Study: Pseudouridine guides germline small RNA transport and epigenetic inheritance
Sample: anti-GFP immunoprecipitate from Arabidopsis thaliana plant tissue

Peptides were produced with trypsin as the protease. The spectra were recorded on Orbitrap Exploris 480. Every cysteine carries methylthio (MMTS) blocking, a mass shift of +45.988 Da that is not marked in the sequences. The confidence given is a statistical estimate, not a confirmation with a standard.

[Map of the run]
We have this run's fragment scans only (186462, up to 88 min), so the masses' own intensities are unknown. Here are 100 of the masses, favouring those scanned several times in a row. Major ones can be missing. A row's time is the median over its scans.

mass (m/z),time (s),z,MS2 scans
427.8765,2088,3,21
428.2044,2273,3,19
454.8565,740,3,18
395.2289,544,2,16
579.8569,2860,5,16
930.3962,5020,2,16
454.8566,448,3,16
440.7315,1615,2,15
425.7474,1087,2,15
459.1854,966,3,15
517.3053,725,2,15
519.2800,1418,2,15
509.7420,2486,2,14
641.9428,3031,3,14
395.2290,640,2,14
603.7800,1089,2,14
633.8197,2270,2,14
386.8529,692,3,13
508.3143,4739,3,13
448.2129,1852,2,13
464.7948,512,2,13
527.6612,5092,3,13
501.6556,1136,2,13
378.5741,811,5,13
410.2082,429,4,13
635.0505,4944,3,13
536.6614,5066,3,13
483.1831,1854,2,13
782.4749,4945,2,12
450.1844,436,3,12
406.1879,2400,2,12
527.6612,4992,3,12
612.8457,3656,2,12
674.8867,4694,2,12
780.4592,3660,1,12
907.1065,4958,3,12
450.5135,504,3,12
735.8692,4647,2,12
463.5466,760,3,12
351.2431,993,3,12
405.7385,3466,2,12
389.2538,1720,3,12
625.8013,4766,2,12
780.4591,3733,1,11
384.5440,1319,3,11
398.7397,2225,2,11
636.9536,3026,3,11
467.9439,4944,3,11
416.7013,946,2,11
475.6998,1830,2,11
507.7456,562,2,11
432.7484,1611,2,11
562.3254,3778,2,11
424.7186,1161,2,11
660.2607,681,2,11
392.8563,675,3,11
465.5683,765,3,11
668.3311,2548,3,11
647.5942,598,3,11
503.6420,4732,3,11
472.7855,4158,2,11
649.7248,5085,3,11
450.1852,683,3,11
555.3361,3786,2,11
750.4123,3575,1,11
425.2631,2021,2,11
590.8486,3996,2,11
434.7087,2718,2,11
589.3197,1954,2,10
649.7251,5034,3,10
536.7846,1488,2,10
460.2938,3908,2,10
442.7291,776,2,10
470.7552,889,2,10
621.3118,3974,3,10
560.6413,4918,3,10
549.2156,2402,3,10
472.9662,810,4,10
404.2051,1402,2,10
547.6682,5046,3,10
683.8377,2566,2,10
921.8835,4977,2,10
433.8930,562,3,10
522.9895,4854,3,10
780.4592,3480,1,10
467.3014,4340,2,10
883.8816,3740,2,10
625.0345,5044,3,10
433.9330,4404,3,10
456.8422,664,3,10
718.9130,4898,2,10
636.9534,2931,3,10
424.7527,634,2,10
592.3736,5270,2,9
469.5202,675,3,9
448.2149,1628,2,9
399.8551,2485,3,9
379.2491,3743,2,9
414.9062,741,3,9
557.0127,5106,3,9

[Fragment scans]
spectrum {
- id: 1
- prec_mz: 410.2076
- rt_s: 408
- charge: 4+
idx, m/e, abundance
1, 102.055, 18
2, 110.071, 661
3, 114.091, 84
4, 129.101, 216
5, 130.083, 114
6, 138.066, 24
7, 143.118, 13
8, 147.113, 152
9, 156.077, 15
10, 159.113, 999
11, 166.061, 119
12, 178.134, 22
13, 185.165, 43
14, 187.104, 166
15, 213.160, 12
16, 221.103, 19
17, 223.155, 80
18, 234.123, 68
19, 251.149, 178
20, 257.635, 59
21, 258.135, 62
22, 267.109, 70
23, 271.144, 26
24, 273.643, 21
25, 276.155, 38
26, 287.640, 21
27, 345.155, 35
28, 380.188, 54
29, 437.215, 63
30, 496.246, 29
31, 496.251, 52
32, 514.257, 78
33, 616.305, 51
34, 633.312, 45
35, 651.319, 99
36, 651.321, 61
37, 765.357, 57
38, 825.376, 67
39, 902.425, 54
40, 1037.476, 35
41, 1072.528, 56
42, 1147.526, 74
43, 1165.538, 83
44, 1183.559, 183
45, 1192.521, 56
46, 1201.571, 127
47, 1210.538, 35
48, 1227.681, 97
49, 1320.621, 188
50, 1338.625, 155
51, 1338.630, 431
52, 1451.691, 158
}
Plausible peptides:
- SVLHEGLHNHHTEK (99%)
Peak annotations: 159.11 (a2); 110.07 (imm H); 1338.63 (y11); 129.10 (y1-H2O); 1320.62 (y11-H2O); 1183.56 (y10-H2O); 251.15 (int LH); 147.11 (y1); 1201.57 (y10); 223.16 (int LH-CO); 514.26 (y4); 267.11 (int HE); 437.22 (int LHEG); 651.32 (y5); 257.64 (y4++); 765.36 (y6); 1072.53 (y9); 902.43 (y7); 496.25 (y4-H2O); 633.31 (y5-H2O); 185.17 (int VL-CO); 276.16 (y2); 102.06 (imm E); 213.16 (int VL)

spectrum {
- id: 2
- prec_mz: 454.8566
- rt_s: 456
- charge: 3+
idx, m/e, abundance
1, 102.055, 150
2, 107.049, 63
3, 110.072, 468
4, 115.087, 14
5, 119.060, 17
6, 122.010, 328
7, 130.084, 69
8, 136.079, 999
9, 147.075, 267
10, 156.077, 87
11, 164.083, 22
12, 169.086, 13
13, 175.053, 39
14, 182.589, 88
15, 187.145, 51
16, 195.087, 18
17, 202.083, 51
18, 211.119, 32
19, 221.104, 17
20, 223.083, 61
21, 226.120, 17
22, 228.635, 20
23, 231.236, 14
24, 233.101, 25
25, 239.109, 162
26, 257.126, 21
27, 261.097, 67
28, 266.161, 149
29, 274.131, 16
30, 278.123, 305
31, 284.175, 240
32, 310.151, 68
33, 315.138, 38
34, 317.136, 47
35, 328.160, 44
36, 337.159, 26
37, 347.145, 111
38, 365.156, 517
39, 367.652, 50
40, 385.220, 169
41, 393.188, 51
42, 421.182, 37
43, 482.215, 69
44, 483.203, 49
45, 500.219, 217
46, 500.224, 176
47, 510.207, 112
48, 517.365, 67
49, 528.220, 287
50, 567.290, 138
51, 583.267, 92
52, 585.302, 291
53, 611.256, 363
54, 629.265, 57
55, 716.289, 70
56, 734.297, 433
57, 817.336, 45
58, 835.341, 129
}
Plausible peptides:
- [Delta:H(2)C(2)]-HNSYTCEATHK (90%)
Peak annotations: 365.16 (b3); 110.07 (imm H); 734.30 (y6); 611.26 (b5-H2O); 278.12 (b2); 585.30 (y5); 528.22 (b4); 284.18 (y2); 500.22 (a4); 385.22 (y3); 102.06 (imm E); 266.16 (y2-H2O); 567.29 (y5-H2O); 835.34 (y7); 510.21 (b4-H2O); 347.15 (b3-H2O); 716.29 (y6-H2O); 130.08 (y1-NH3); 310.15 (int ATH); 261.10 (b2-NH3); 629.27 (b5); 202.08 (int NS); 367.65 (y6++); 817.34 (y7-H2O); 315.14 (b5++); 337.16 (a3); 164.08 (b1); 228.64 (y4++)

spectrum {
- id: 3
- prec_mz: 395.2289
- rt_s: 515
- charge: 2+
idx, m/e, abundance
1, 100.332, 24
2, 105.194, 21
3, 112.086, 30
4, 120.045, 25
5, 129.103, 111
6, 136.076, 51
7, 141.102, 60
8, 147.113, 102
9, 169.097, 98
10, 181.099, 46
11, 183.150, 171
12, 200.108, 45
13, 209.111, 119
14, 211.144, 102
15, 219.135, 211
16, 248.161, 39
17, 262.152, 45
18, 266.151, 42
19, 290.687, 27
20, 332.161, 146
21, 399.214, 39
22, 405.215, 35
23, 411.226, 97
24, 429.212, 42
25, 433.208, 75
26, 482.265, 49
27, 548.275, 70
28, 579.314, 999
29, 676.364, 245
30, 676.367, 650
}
Plausible peptides:
- IPPAYTK (99%)
Peak annotations: 579.31 (y5); 676.37 (y6); 183.15 (a2); 332.16 (int PAY); 129.10 (y1-H2O); 147.11 (y1); 211.14 (b2); 169.10 (int PA); 411.23 (y3); 433.21 (int PAYT); 141.10 (int PA-CO); 136.08 (imm Y); 482.27 (y4); 266.15 (int PPA); 429.21 (int PPAY); 248.16 (y2)

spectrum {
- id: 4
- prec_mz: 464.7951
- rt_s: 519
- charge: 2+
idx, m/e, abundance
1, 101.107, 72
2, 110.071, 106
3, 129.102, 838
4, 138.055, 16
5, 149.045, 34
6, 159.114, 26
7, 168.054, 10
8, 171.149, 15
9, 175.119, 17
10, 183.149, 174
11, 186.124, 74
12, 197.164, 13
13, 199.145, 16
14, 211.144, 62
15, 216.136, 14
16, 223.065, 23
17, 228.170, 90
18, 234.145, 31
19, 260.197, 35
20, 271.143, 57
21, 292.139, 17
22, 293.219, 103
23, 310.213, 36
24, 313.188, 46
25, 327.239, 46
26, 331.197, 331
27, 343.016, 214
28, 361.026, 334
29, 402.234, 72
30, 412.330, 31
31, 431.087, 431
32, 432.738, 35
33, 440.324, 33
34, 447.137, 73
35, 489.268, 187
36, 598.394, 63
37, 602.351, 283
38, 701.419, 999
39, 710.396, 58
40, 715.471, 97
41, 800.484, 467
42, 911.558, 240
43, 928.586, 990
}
Plausible peptides:
- KVVISAPSK (99%)
Peak annotations: 701.42 (y7); 928.59 (prec); 129.10 (y1-H2O); 800.48 (y8); 331.20 (y3); 602.35 (y6); 489.27 (y5); 228.17 (b2); 402.23 (y4); 101.11 (a1); 598.39 (b6); 211.14 (b2-NH3); 327.24 (b3); 313.19 (y3-H2O); 310.21 (b3-NH3); 440.32 (b4); 412.33 (a4); 234.15 (y2); 199.15 (int VV); 171.15 (int VV-CO); 216.14 (y2-H2O)

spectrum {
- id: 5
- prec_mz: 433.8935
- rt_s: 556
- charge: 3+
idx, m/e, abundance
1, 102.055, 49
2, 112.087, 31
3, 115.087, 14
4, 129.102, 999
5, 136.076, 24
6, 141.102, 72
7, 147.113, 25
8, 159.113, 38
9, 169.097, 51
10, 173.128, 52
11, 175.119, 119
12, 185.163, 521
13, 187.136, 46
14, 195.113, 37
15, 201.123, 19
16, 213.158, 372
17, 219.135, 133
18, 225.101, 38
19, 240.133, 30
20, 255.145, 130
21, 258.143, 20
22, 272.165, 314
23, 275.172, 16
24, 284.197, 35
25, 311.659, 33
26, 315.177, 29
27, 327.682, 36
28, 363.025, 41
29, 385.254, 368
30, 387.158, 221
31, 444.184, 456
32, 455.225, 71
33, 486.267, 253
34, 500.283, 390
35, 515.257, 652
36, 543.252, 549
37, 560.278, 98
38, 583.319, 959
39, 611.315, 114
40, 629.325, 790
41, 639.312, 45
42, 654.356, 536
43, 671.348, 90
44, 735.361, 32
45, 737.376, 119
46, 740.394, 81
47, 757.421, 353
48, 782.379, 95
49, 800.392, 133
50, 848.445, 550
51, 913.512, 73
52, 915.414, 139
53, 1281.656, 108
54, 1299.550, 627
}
Plausible peptides:
- RDN[Deamidated]GVKEDIPR (98%)
Peak annotations: 629.33 (y5); 515.26 (a5); 543.25 (b5); 444.18 (b4); 500.28 (y4); 385.25 (y3); 757.42 (y6); 387.16 (b3); 915.41 (b8); 800.39 (b7); 255.15 (y2-NH3); 175.12 (y1); 611.32 (y5-H2O); 782.38 (b7-H2O); 671.35 (b6); 740.39 (y6-NH3); 913.51 (y8); 102.06 (imm E); 112.09 (imm R-NH3)

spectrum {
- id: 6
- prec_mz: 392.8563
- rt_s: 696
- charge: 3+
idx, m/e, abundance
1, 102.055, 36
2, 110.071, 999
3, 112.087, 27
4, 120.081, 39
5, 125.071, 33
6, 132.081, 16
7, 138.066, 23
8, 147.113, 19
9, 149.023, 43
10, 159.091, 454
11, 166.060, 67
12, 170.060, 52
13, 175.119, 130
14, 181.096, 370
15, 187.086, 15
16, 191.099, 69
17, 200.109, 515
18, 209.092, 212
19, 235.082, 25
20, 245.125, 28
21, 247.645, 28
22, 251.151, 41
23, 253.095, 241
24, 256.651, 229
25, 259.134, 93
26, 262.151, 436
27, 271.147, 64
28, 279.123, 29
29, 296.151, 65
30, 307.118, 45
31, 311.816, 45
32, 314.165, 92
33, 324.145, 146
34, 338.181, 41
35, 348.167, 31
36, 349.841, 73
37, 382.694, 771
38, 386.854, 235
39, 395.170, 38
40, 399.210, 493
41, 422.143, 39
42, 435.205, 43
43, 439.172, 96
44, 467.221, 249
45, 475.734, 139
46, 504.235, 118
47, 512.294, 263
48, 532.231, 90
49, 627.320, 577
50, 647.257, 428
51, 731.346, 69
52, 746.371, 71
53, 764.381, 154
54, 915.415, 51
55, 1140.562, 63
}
Plausible peptides:
- EPWHDIHSR (99%)
Peak annotations: 110.07 (imm H); 382.69 (y6++); 627.32 (y5); 200.11 (y3++); 399.21 (y3); 159.09 (imm W); 262.15 (y2); 647.26 (b5-H2O); 512.29 (y4); 467.22 (y7-NH3++); 253.10 (int HD); 386.85 (prec-H2O+++); 256.65 (y4++); 209.09 (b2-H2O); 764.38 (y6); 324.15 (int WH); 475.73 (y7++); 175.12 (y1); 439.17 (int WHD); 314.17 (y5++); 532.23 (b4-H2O); 349.84 (y8+++); 746.37 (y6-H2O); 296.15 (int WH-CO); 915.42 (b7); 251.15 (int IH); 338.18 (int IHS); 395.17 (b3-H2O); 102.06 (a1); 245.13 (y2-NH3); 247.65 (y4-H2O++); 112.09 (imm R-NH3)

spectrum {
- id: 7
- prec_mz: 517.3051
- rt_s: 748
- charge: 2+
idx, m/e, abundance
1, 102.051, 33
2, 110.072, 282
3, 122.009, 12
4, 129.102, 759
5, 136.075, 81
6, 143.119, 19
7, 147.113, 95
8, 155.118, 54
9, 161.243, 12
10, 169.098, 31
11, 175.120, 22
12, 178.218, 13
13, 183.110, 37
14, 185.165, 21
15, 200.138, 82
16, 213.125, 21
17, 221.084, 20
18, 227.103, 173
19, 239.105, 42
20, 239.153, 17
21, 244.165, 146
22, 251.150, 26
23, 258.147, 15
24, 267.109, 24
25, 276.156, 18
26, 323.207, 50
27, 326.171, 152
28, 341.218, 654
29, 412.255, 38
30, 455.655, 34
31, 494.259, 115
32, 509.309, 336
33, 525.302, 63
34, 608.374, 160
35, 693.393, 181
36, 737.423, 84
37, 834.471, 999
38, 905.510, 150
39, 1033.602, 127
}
Plausible peptides:
- KAPEVPAPPK (99%)
Peak annotations: 834.47 (y8); 129.10 (y1-H2O); 341.22 (y3); 509.31 (y5); 693.39 (b7); 227.10 (int PE); 608.37 (y6); 326.17 (int PEV); 905.51 (y9); 244.17 (y2); 1033.60 (prec); 494.26 (int PEVPA); 147.11 (y1); 737.42 (y7); 200.14 (b2); 525.30 (b5); 323.21 (y3-H2O); 412.26 (y4); 183.11 (b2-NH3); 169.10 (int AP)

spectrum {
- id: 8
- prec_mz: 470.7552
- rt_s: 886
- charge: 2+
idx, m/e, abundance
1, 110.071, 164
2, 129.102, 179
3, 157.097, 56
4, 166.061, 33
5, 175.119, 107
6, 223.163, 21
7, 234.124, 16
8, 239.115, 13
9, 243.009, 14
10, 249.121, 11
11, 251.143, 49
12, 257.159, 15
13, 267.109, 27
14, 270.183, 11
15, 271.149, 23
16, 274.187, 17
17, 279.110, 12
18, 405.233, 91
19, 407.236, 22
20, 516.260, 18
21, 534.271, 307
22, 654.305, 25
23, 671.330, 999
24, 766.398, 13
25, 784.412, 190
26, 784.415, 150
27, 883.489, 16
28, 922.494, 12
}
Plausible peptides:
- GVIHEMVR (99%)
Peak annotations: 671.33 (y5); 534.27 (y4); 784.41 (y6); 129.10 (a2); 110.07 (imm H); 175.12 (y1); 405.23 (y3); 157.10 (b2); 267.11 (int HE); 654.31 (y5-NH3); 407.24 (b4); 516.26 (y4-H2O); 274.19 (y2); 883.49 (y7); 257.16 (y2-NH3); 239.12 (int HE-CO); 766.40 (b7); 270.18 (b3)

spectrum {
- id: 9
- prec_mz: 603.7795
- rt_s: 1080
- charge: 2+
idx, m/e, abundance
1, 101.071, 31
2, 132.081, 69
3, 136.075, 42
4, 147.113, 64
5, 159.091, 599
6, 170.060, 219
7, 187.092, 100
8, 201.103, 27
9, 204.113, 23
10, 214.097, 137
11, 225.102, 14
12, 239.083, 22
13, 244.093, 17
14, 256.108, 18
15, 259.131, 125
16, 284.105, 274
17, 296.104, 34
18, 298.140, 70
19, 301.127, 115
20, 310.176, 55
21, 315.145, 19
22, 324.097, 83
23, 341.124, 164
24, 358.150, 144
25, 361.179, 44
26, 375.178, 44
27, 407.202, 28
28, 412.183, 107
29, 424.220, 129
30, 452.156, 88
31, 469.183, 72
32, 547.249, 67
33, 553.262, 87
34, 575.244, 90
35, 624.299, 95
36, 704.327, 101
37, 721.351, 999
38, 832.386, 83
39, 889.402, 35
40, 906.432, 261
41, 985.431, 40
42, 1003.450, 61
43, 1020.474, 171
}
Plausible peptides:
- WNGQPAENYK (99%)
Peak annotations: 721.35 (y6); 159.09 (imm W); 284.11 (b2-NH3); 906.43 (y8); 1020.47 (y9); 341.12 (b3-NH3); 358.15 (b3); 424.22 (y3); 301.13 (b2); 412.18 (int PAEN); 704.33 (y6-NH3); 624.30 (y5); 575.24 (int PAENY); 553.26 (y4); 832.39 (y7-NH3); 469.18 (b4-NH3); 298.14 (int PAE); 147.11 (y1); 1003.45 (y9-NH3); 310.18 (y2); 361.18 (y6++); 136.08 (imm Y); 889.40 (y8-NH3); 101.07 (imm Q); 244.09 (int EN)

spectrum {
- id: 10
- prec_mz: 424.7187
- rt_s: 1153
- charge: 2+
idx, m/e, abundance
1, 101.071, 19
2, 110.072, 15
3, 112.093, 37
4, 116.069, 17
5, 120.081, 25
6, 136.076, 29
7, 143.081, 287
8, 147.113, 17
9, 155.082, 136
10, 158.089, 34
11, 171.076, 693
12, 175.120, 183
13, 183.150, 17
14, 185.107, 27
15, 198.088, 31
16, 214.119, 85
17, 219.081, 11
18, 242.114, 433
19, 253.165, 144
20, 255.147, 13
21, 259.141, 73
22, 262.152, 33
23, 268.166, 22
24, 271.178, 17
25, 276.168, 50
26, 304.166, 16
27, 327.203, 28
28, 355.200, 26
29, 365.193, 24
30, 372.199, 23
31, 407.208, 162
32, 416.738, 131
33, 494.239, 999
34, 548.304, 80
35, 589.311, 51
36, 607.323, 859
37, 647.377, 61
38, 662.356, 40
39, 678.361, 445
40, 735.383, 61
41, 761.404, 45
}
Plausible peptides:
- [Delta:H(2)C(2)]-SGALSMTR (80%)
- something else (20%)
Peak annotations: 494.24 (y4); 607.32 (y5); 171.08 (b2); 678.36 (y6); 242.11 (b3); 143.08 (a2); 175.12 (y1); 407.21 (y3); 214.12 (a3); 259.14 (y2-NH3); 735.38 (y7); 589.31 (y5-H2O); 276.17 (y2); 327.20 (a4); 355.20 (b4); 304.17 (y5++); 219.08 (int SM)

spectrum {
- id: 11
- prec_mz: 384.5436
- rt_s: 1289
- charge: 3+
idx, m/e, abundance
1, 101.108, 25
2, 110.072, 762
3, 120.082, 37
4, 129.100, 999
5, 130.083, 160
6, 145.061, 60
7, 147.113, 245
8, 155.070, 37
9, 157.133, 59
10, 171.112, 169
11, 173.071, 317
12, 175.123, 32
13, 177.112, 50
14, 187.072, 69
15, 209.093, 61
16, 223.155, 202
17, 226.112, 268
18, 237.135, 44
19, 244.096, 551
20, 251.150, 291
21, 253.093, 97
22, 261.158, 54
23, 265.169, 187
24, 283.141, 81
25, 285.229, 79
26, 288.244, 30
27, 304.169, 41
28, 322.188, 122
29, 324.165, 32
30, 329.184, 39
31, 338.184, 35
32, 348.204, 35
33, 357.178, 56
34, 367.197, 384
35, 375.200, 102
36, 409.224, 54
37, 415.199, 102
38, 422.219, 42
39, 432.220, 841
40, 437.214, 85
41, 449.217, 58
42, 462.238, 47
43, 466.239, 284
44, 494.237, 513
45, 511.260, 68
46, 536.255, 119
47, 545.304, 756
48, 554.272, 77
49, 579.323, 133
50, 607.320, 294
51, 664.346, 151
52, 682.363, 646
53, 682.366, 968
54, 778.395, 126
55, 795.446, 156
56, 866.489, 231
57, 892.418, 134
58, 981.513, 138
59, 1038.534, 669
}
Plausible peptides:
- IGDALHIGGGNK (99%)
Peak annotations: 432.22 (y5); 110.07 (imm H); 545.30 (y6); 1038.53 (y11); 682.36 (y7); 607.32 (b6); 251.15 (int LH); 147.11 (y1); 866.49 (y9); 223.16 (int LH-CO); 171.11 (b2); 795.45 (y8); 981.51 (y10); 579.32 (a6); 322.19 (int ALH); 415.20 (y5-NH3); 375.20 (y4); 437.21 (int DALH); 187.07 (int DA); 511.26 (y11-NH3++); 357.18 (b4); 261.16 (y2); 304.17 (b6++); 329.18 (a4); 101.11 (imm K)

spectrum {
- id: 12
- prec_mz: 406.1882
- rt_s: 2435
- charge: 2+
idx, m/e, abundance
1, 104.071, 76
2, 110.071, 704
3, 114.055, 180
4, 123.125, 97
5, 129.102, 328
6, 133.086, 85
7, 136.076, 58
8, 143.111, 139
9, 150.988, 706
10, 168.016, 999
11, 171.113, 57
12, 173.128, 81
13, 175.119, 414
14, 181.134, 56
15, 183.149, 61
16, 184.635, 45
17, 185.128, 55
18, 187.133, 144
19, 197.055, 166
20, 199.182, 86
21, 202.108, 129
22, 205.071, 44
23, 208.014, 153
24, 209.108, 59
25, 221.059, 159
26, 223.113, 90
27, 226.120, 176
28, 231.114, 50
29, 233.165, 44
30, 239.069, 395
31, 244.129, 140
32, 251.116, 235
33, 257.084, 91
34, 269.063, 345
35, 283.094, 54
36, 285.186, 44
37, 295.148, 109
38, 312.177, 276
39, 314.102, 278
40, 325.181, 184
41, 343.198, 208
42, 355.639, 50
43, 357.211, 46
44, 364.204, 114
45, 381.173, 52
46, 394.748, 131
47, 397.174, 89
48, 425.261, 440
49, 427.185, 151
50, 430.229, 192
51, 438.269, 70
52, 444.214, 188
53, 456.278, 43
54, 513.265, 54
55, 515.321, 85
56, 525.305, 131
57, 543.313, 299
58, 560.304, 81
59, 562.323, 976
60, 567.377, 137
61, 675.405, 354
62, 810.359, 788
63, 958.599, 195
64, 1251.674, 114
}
Plausible peptides:
- DKVSLTC (98%)
Peak annotations: 168.02 (y1); 269.06 (y2); 543.31 (b5); 343.20 (b3); 430.23 (b4); 226.12 (b2-H2O); 244.13 (b2); 525.31 (b5-H2O); 515.32 (a5)

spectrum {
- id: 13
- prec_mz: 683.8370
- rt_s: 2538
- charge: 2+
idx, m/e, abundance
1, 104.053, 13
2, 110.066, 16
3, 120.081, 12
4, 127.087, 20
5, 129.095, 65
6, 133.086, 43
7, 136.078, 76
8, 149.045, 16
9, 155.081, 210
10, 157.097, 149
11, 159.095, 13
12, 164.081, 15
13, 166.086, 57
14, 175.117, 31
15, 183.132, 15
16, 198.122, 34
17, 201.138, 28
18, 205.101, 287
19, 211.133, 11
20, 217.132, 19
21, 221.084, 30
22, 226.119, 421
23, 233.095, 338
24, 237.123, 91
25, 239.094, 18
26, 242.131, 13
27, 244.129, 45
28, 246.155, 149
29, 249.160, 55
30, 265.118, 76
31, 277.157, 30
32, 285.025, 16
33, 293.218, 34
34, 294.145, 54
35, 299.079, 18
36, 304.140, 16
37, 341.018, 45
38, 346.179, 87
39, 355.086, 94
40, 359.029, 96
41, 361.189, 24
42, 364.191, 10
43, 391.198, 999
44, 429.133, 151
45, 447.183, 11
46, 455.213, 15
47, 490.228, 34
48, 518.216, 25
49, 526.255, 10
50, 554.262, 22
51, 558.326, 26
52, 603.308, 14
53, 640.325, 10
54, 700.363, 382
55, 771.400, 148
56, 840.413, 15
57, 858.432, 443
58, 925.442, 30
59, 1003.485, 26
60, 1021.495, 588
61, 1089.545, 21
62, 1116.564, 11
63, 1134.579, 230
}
Plausible peptides:
- TMIYSAPLEDAR (99%)
Peak annotations: 1021.50 (y9); 858.43 (y8); 700.36 (y6); 233.10 (b2); 205.10 (a2); 1134.58 (y10); 246.16 (y2); 771.40 (y7); 346.18 (b3); 136.08 (imm Y); 249.16 (int IY-CO); 490.23 (y4); 175.12 (y1); 277.16 (int IY); 1003.49 (y9-H2O); 455.21 (int PLED); 603.31 (y5); 104.05 (imm M); 1116.56 (y10-H2O)

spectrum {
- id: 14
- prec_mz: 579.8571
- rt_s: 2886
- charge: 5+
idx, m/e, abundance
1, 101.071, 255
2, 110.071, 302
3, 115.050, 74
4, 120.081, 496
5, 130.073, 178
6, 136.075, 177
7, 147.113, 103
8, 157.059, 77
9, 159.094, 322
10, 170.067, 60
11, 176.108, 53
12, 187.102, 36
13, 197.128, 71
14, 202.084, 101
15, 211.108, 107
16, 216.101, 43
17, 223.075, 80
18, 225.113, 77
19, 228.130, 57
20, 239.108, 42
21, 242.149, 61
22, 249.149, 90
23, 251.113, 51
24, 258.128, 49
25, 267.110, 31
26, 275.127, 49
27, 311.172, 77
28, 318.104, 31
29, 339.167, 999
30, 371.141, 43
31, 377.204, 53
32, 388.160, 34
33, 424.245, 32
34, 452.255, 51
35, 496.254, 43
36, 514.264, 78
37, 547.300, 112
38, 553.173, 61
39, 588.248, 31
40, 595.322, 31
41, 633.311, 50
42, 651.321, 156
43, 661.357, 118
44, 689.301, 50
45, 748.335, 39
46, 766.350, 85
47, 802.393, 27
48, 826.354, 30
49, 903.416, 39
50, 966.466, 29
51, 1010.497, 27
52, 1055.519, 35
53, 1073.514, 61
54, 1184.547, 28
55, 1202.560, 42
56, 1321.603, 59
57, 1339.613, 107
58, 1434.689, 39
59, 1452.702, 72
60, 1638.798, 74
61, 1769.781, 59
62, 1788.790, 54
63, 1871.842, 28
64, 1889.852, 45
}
Against scan 1, this peptide measures about 1257.45 Da heavier. The peaks in common include scan 1's y1, y4 and y5.
Plausible peptides:
- SNWEAGNTFTCSVLHEGLHN[Deamidated]HHTEK (99%)
Peak annotations: 120.08 (imm F); 159.09 (imm W); 110.07 (imm H); 651.32 (y5); 1339.61 (y11); 147.11 (y1); 202.08 (b2); 766.35 (y6); 514.26 (y4); 1638.80 (y14); 1452.70 (y12); 1073.51 (y9); 1321.60 (y11-H2O); 1769.78 (y15-H2O); 377.20 (y3); 633.31 (y5-H2O); 275.13 (int HH); 496.25 (y4-H2O); 371.14 (b3-NH3); 1202.56 (y10); 903.42 (y7); 1434.69 (y12-H2O); 748.34 (y6-H2O); 1055.52 (y9-H2O); 388.16 (b3); 267.11 (int HE); 588.25 (b5); 1871.84 (y16-NH3); 1184.55 (y10-H2O)

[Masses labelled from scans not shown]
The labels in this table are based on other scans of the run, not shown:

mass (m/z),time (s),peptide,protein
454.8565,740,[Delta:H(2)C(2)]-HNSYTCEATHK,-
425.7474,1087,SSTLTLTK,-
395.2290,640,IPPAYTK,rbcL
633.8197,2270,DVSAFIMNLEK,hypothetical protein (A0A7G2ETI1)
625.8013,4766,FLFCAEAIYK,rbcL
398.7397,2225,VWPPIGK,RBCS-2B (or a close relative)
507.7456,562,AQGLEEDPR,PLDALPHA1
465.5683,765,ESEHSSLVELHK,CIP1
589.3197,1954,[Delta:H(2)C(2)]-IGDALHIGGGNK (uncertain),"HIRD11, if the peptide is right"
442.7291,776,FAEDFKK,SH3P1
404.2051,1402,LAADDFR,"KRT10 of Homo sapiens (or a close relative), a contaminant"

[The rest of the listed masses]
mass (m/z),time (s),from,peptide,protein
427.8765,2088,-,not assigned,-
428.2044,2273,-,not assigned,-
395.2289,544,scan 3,IPPAYTK,rbcL
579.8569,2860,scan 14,SNWEAGNTFTCSVLHEGLHN[Deamidated]HHTEK,-
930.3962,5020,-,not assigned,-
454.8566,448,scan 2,[Delta:H(2)C(2)]-HNSYTCEATHK,-
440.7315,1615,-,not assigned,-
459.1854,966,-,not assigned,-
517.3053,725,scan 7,KAPEVPAPPK,Uncharacterized protein (A0A5S9X1G7)
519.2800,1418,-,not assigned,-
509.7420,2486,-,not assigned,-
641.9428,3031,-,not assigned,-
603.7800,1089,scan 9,WNGQPAENYK,-
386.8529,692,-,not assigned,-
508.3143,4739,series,"likely an ethoxylated polymer, one of a series 44.026 Da apart in neutral mass",-
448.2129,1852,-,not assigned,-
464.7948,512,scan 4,KVVISAPSK,GAPC2 (or a close relative)
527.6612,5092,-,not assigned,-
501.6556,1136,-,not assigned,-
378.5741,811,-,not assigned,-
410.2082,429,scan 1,SVLHEGLHNHHTEK,-
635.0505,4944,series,"likely an ethoxylated polymer, one of a series 44.026 Da apart in neutral mass",-
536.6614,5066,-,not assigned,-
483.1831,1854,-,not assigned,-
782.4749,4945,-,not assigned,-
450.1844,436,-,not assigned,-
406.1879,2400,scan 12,DKVSLTC,-
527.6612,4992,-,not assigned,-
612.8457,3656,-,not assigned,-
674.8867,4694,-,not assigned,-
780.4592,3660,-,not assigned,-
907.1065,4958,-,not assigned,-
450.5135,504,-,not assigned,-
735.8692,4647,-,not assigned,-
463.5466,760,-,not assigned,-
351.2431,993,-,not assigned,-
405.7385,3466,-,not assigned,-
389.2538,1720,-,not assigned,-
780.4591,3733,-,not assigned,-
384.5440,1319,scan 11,IGDALHIGGGNK,HIRD11
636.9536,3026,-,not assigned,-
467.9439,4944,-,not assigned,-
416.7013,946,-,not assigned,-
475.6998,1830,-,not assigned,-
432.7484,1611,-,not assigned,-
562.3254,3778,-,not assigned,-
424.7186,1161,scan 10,[Delta:H(2)C(2)]-SGALSMTR (uncertain),"At3g16530 (or a close relative), if the peptide is right"
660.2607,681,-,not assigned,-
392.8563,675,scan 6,EPWHDIHSR,PLDALPHA1
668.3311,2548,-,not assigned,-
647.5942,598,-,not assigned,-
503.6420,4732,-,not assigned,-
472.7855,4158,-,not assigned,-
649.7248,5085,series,"likely an ethoxylated polymer, one of a series 44.026 Da apart in neutral mass",-
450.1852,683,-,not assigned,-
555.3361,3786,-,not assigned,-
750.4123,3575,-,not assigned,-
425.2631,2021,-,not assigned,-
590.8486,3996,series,"likely an ethoxylated polymer, one of a series 44.026 Da apart in neutral mass",-
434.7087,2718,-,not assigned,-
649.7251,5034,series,"likely an ethoxylated polymer, one of a series 44.026 Da apart in neutral mass",-
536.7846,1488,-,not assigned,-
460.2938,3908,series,"likely an ethoxylated polymer, one of a series 44.026 Da apart in neutral mass",-
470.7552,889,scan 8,GVIHEMVR,TOL9
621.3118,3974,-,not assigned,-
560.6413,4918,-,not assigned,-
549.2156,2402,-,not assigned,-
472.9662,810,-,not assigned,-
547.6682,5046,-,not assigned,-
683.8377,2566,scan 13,TMIYSAPLEDAR,SH3P1
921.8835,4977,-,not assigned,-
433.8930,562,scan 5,RDN[Deamidated]GVKEDIPR,At3g62120
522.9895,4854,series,"likely an ethoxylated polymer, one of a series 44.026 Da apart in neutral mass",-
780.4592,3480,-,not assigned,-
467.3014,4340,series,"likely an ethoxylated polymer, one of a series 44.026 Da apart in neutral mass",-
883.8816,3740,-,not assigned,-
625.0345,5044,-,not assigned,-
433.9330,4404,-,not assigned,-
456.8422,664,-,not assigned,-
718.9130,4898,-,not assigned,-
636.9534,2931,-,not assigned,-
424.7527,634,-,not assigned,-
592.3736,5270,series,"likely an ethoxylated polymer, one of a series 44.026 Da apart in neutral mass",-
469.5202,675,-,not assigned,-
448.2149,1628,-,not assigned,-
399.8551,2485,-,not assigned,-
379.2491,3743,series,"likely an ethoxylated polymer, one of a series 44.026 Da apart in neutral mass",-
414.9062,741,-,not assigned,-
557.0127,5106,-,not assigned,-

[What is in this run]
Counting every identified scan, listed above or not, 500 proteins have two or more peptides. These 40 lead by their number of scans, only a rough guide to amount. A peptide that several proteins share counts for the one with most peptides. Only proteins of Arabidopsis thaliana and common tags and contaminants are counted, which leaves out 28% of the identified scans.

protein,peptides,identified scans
"Trypsin (P00761, Sus scrofa), a common contaminant",35,376
"Phospholipase D alpha 1 (PLDALPHA1, Q38882)",71,357
"Proline--tRNA ligase, cytoplasmic (At3g62120, Q9M1R2)",46,297
"COP1-interactive protein 1 (CIP1, F4JZY1)",79,202
"Ribulose bisphosphate carboxylase large chain (rbcL, O03042)",34,165
"SH3 domain-containing protein 1 (SH3P1, Q9C865)",31,147
"Ferredoxin--NADP reductase, leaf isozyme 2, chloroplastic (LFNR2, Q8W493)",35,130
"Lectin-like protein At3g16530 (At3g16530, Q9LK72)",32,108
"H/ACA ribonucleoprotein complex subunit 4 (CBF5, Q9LD90)",28,83
"Nucleolin 1 (NUCL1, Q9FVQ1)",20,80
"Ferredoxin--NADP reductase, leaf isozyme 1, chloroplastic (LFNR1, Q9FKW6)",27,77
"Endoplasmin homolog (HSP90-7, Q9STX5)",33,71
"Keratin, type II cytoskeletal 1 (KRT1, P04264, Homo sapiens), a common contaminant",25,68
"Beta-glucosidase 23 (BGLU23, Q9SR37)",25,67
"Elongation factor 1-alpha 1 (A1, P0DH99)",22,59
"Dynamin-2B (DRP2B, Q9LQ55)",30,56
"Lysine--tRNA ligase, cytoplasmic (At3g11710, Q9ZPI1)",23,50
"Ribulose bisphosphate carboxylase/oxygenase activase, chloroplastic (RCA, P10896)",20,50
"Keratin, type I cytoskeletal 10 (KRT10, P13645, Homo sapiens), a common contaminant",18,50
"Probable nucleolar protein 5-2 (NOP5-2, Q9MAB3)",24,49
"Glyceraldehyde-3-phosphate dehydrogenase GAPC2, cytosolic (GAPC2, Q9FX54)",18,49
"Dehydrin HIRD11 (HIRD11, Q9SLJ2)",4,48
"Peroxiredoxin Q, chloroplastic (PRXQ, Q9LU86)",13,45
"Oxygen-evolving enhancer protein 3-1, chloroplastic (PSBQ1, Q9XFT3)",9,45
"Heat shock 70 kDa protein 1 (HSP70-1, P22953)",20,44
"Lectin-like protein LEC (LEC, Q9LJR2)",13,44
"DEAD-box ATP-dependent RNA helicase 3, chloroplastic (RH3, Q8L7S8)",25,40
"Phragmoplastin DRP1A (DRP1A, P42697)",25,39
"Heat shock 70 kDa protein BIP2 (BIP2, Q39043)",15,39
"Nucleolar protein 56 (At1g56110, A0A178WNA8)",18,38
"TOM1-like protein 9 (TOL9, Q8L860)",14,34
"Ribulose bisphosphate carboxylase small subunit 2B, chloroplastic (RBCS-2B, P10797) (or a close relative)",9,34
"Aspartate--tRNA ligase 2, cytoplasmic (IBI1, Q9M084)",19,32
"Keratin, type I cytoskeletal 9 (KRT9, P35527, Homo sapiens), a common contaminant",16,32
"Dehydrin ERD14 (ERD14, P42763)",11,32
"Protein TIC 62, chloroplastic (TIC62, Q8H0U5)",20,31
"Lectin-like protein At1g53070 (At1g53070, Q9LNN2)",13,30
"Uncharacterized protein (AXX17_At3g31880, A0A178VBF3)",6,30
"Serine hydroxymethyltransferase 1, mitochondrial (SHM1, Q9SZJ5)",15,29
"rRNA 2'-O-methyltransferase fibrillarin 1 (FIB1, Q9FEF8)",14,29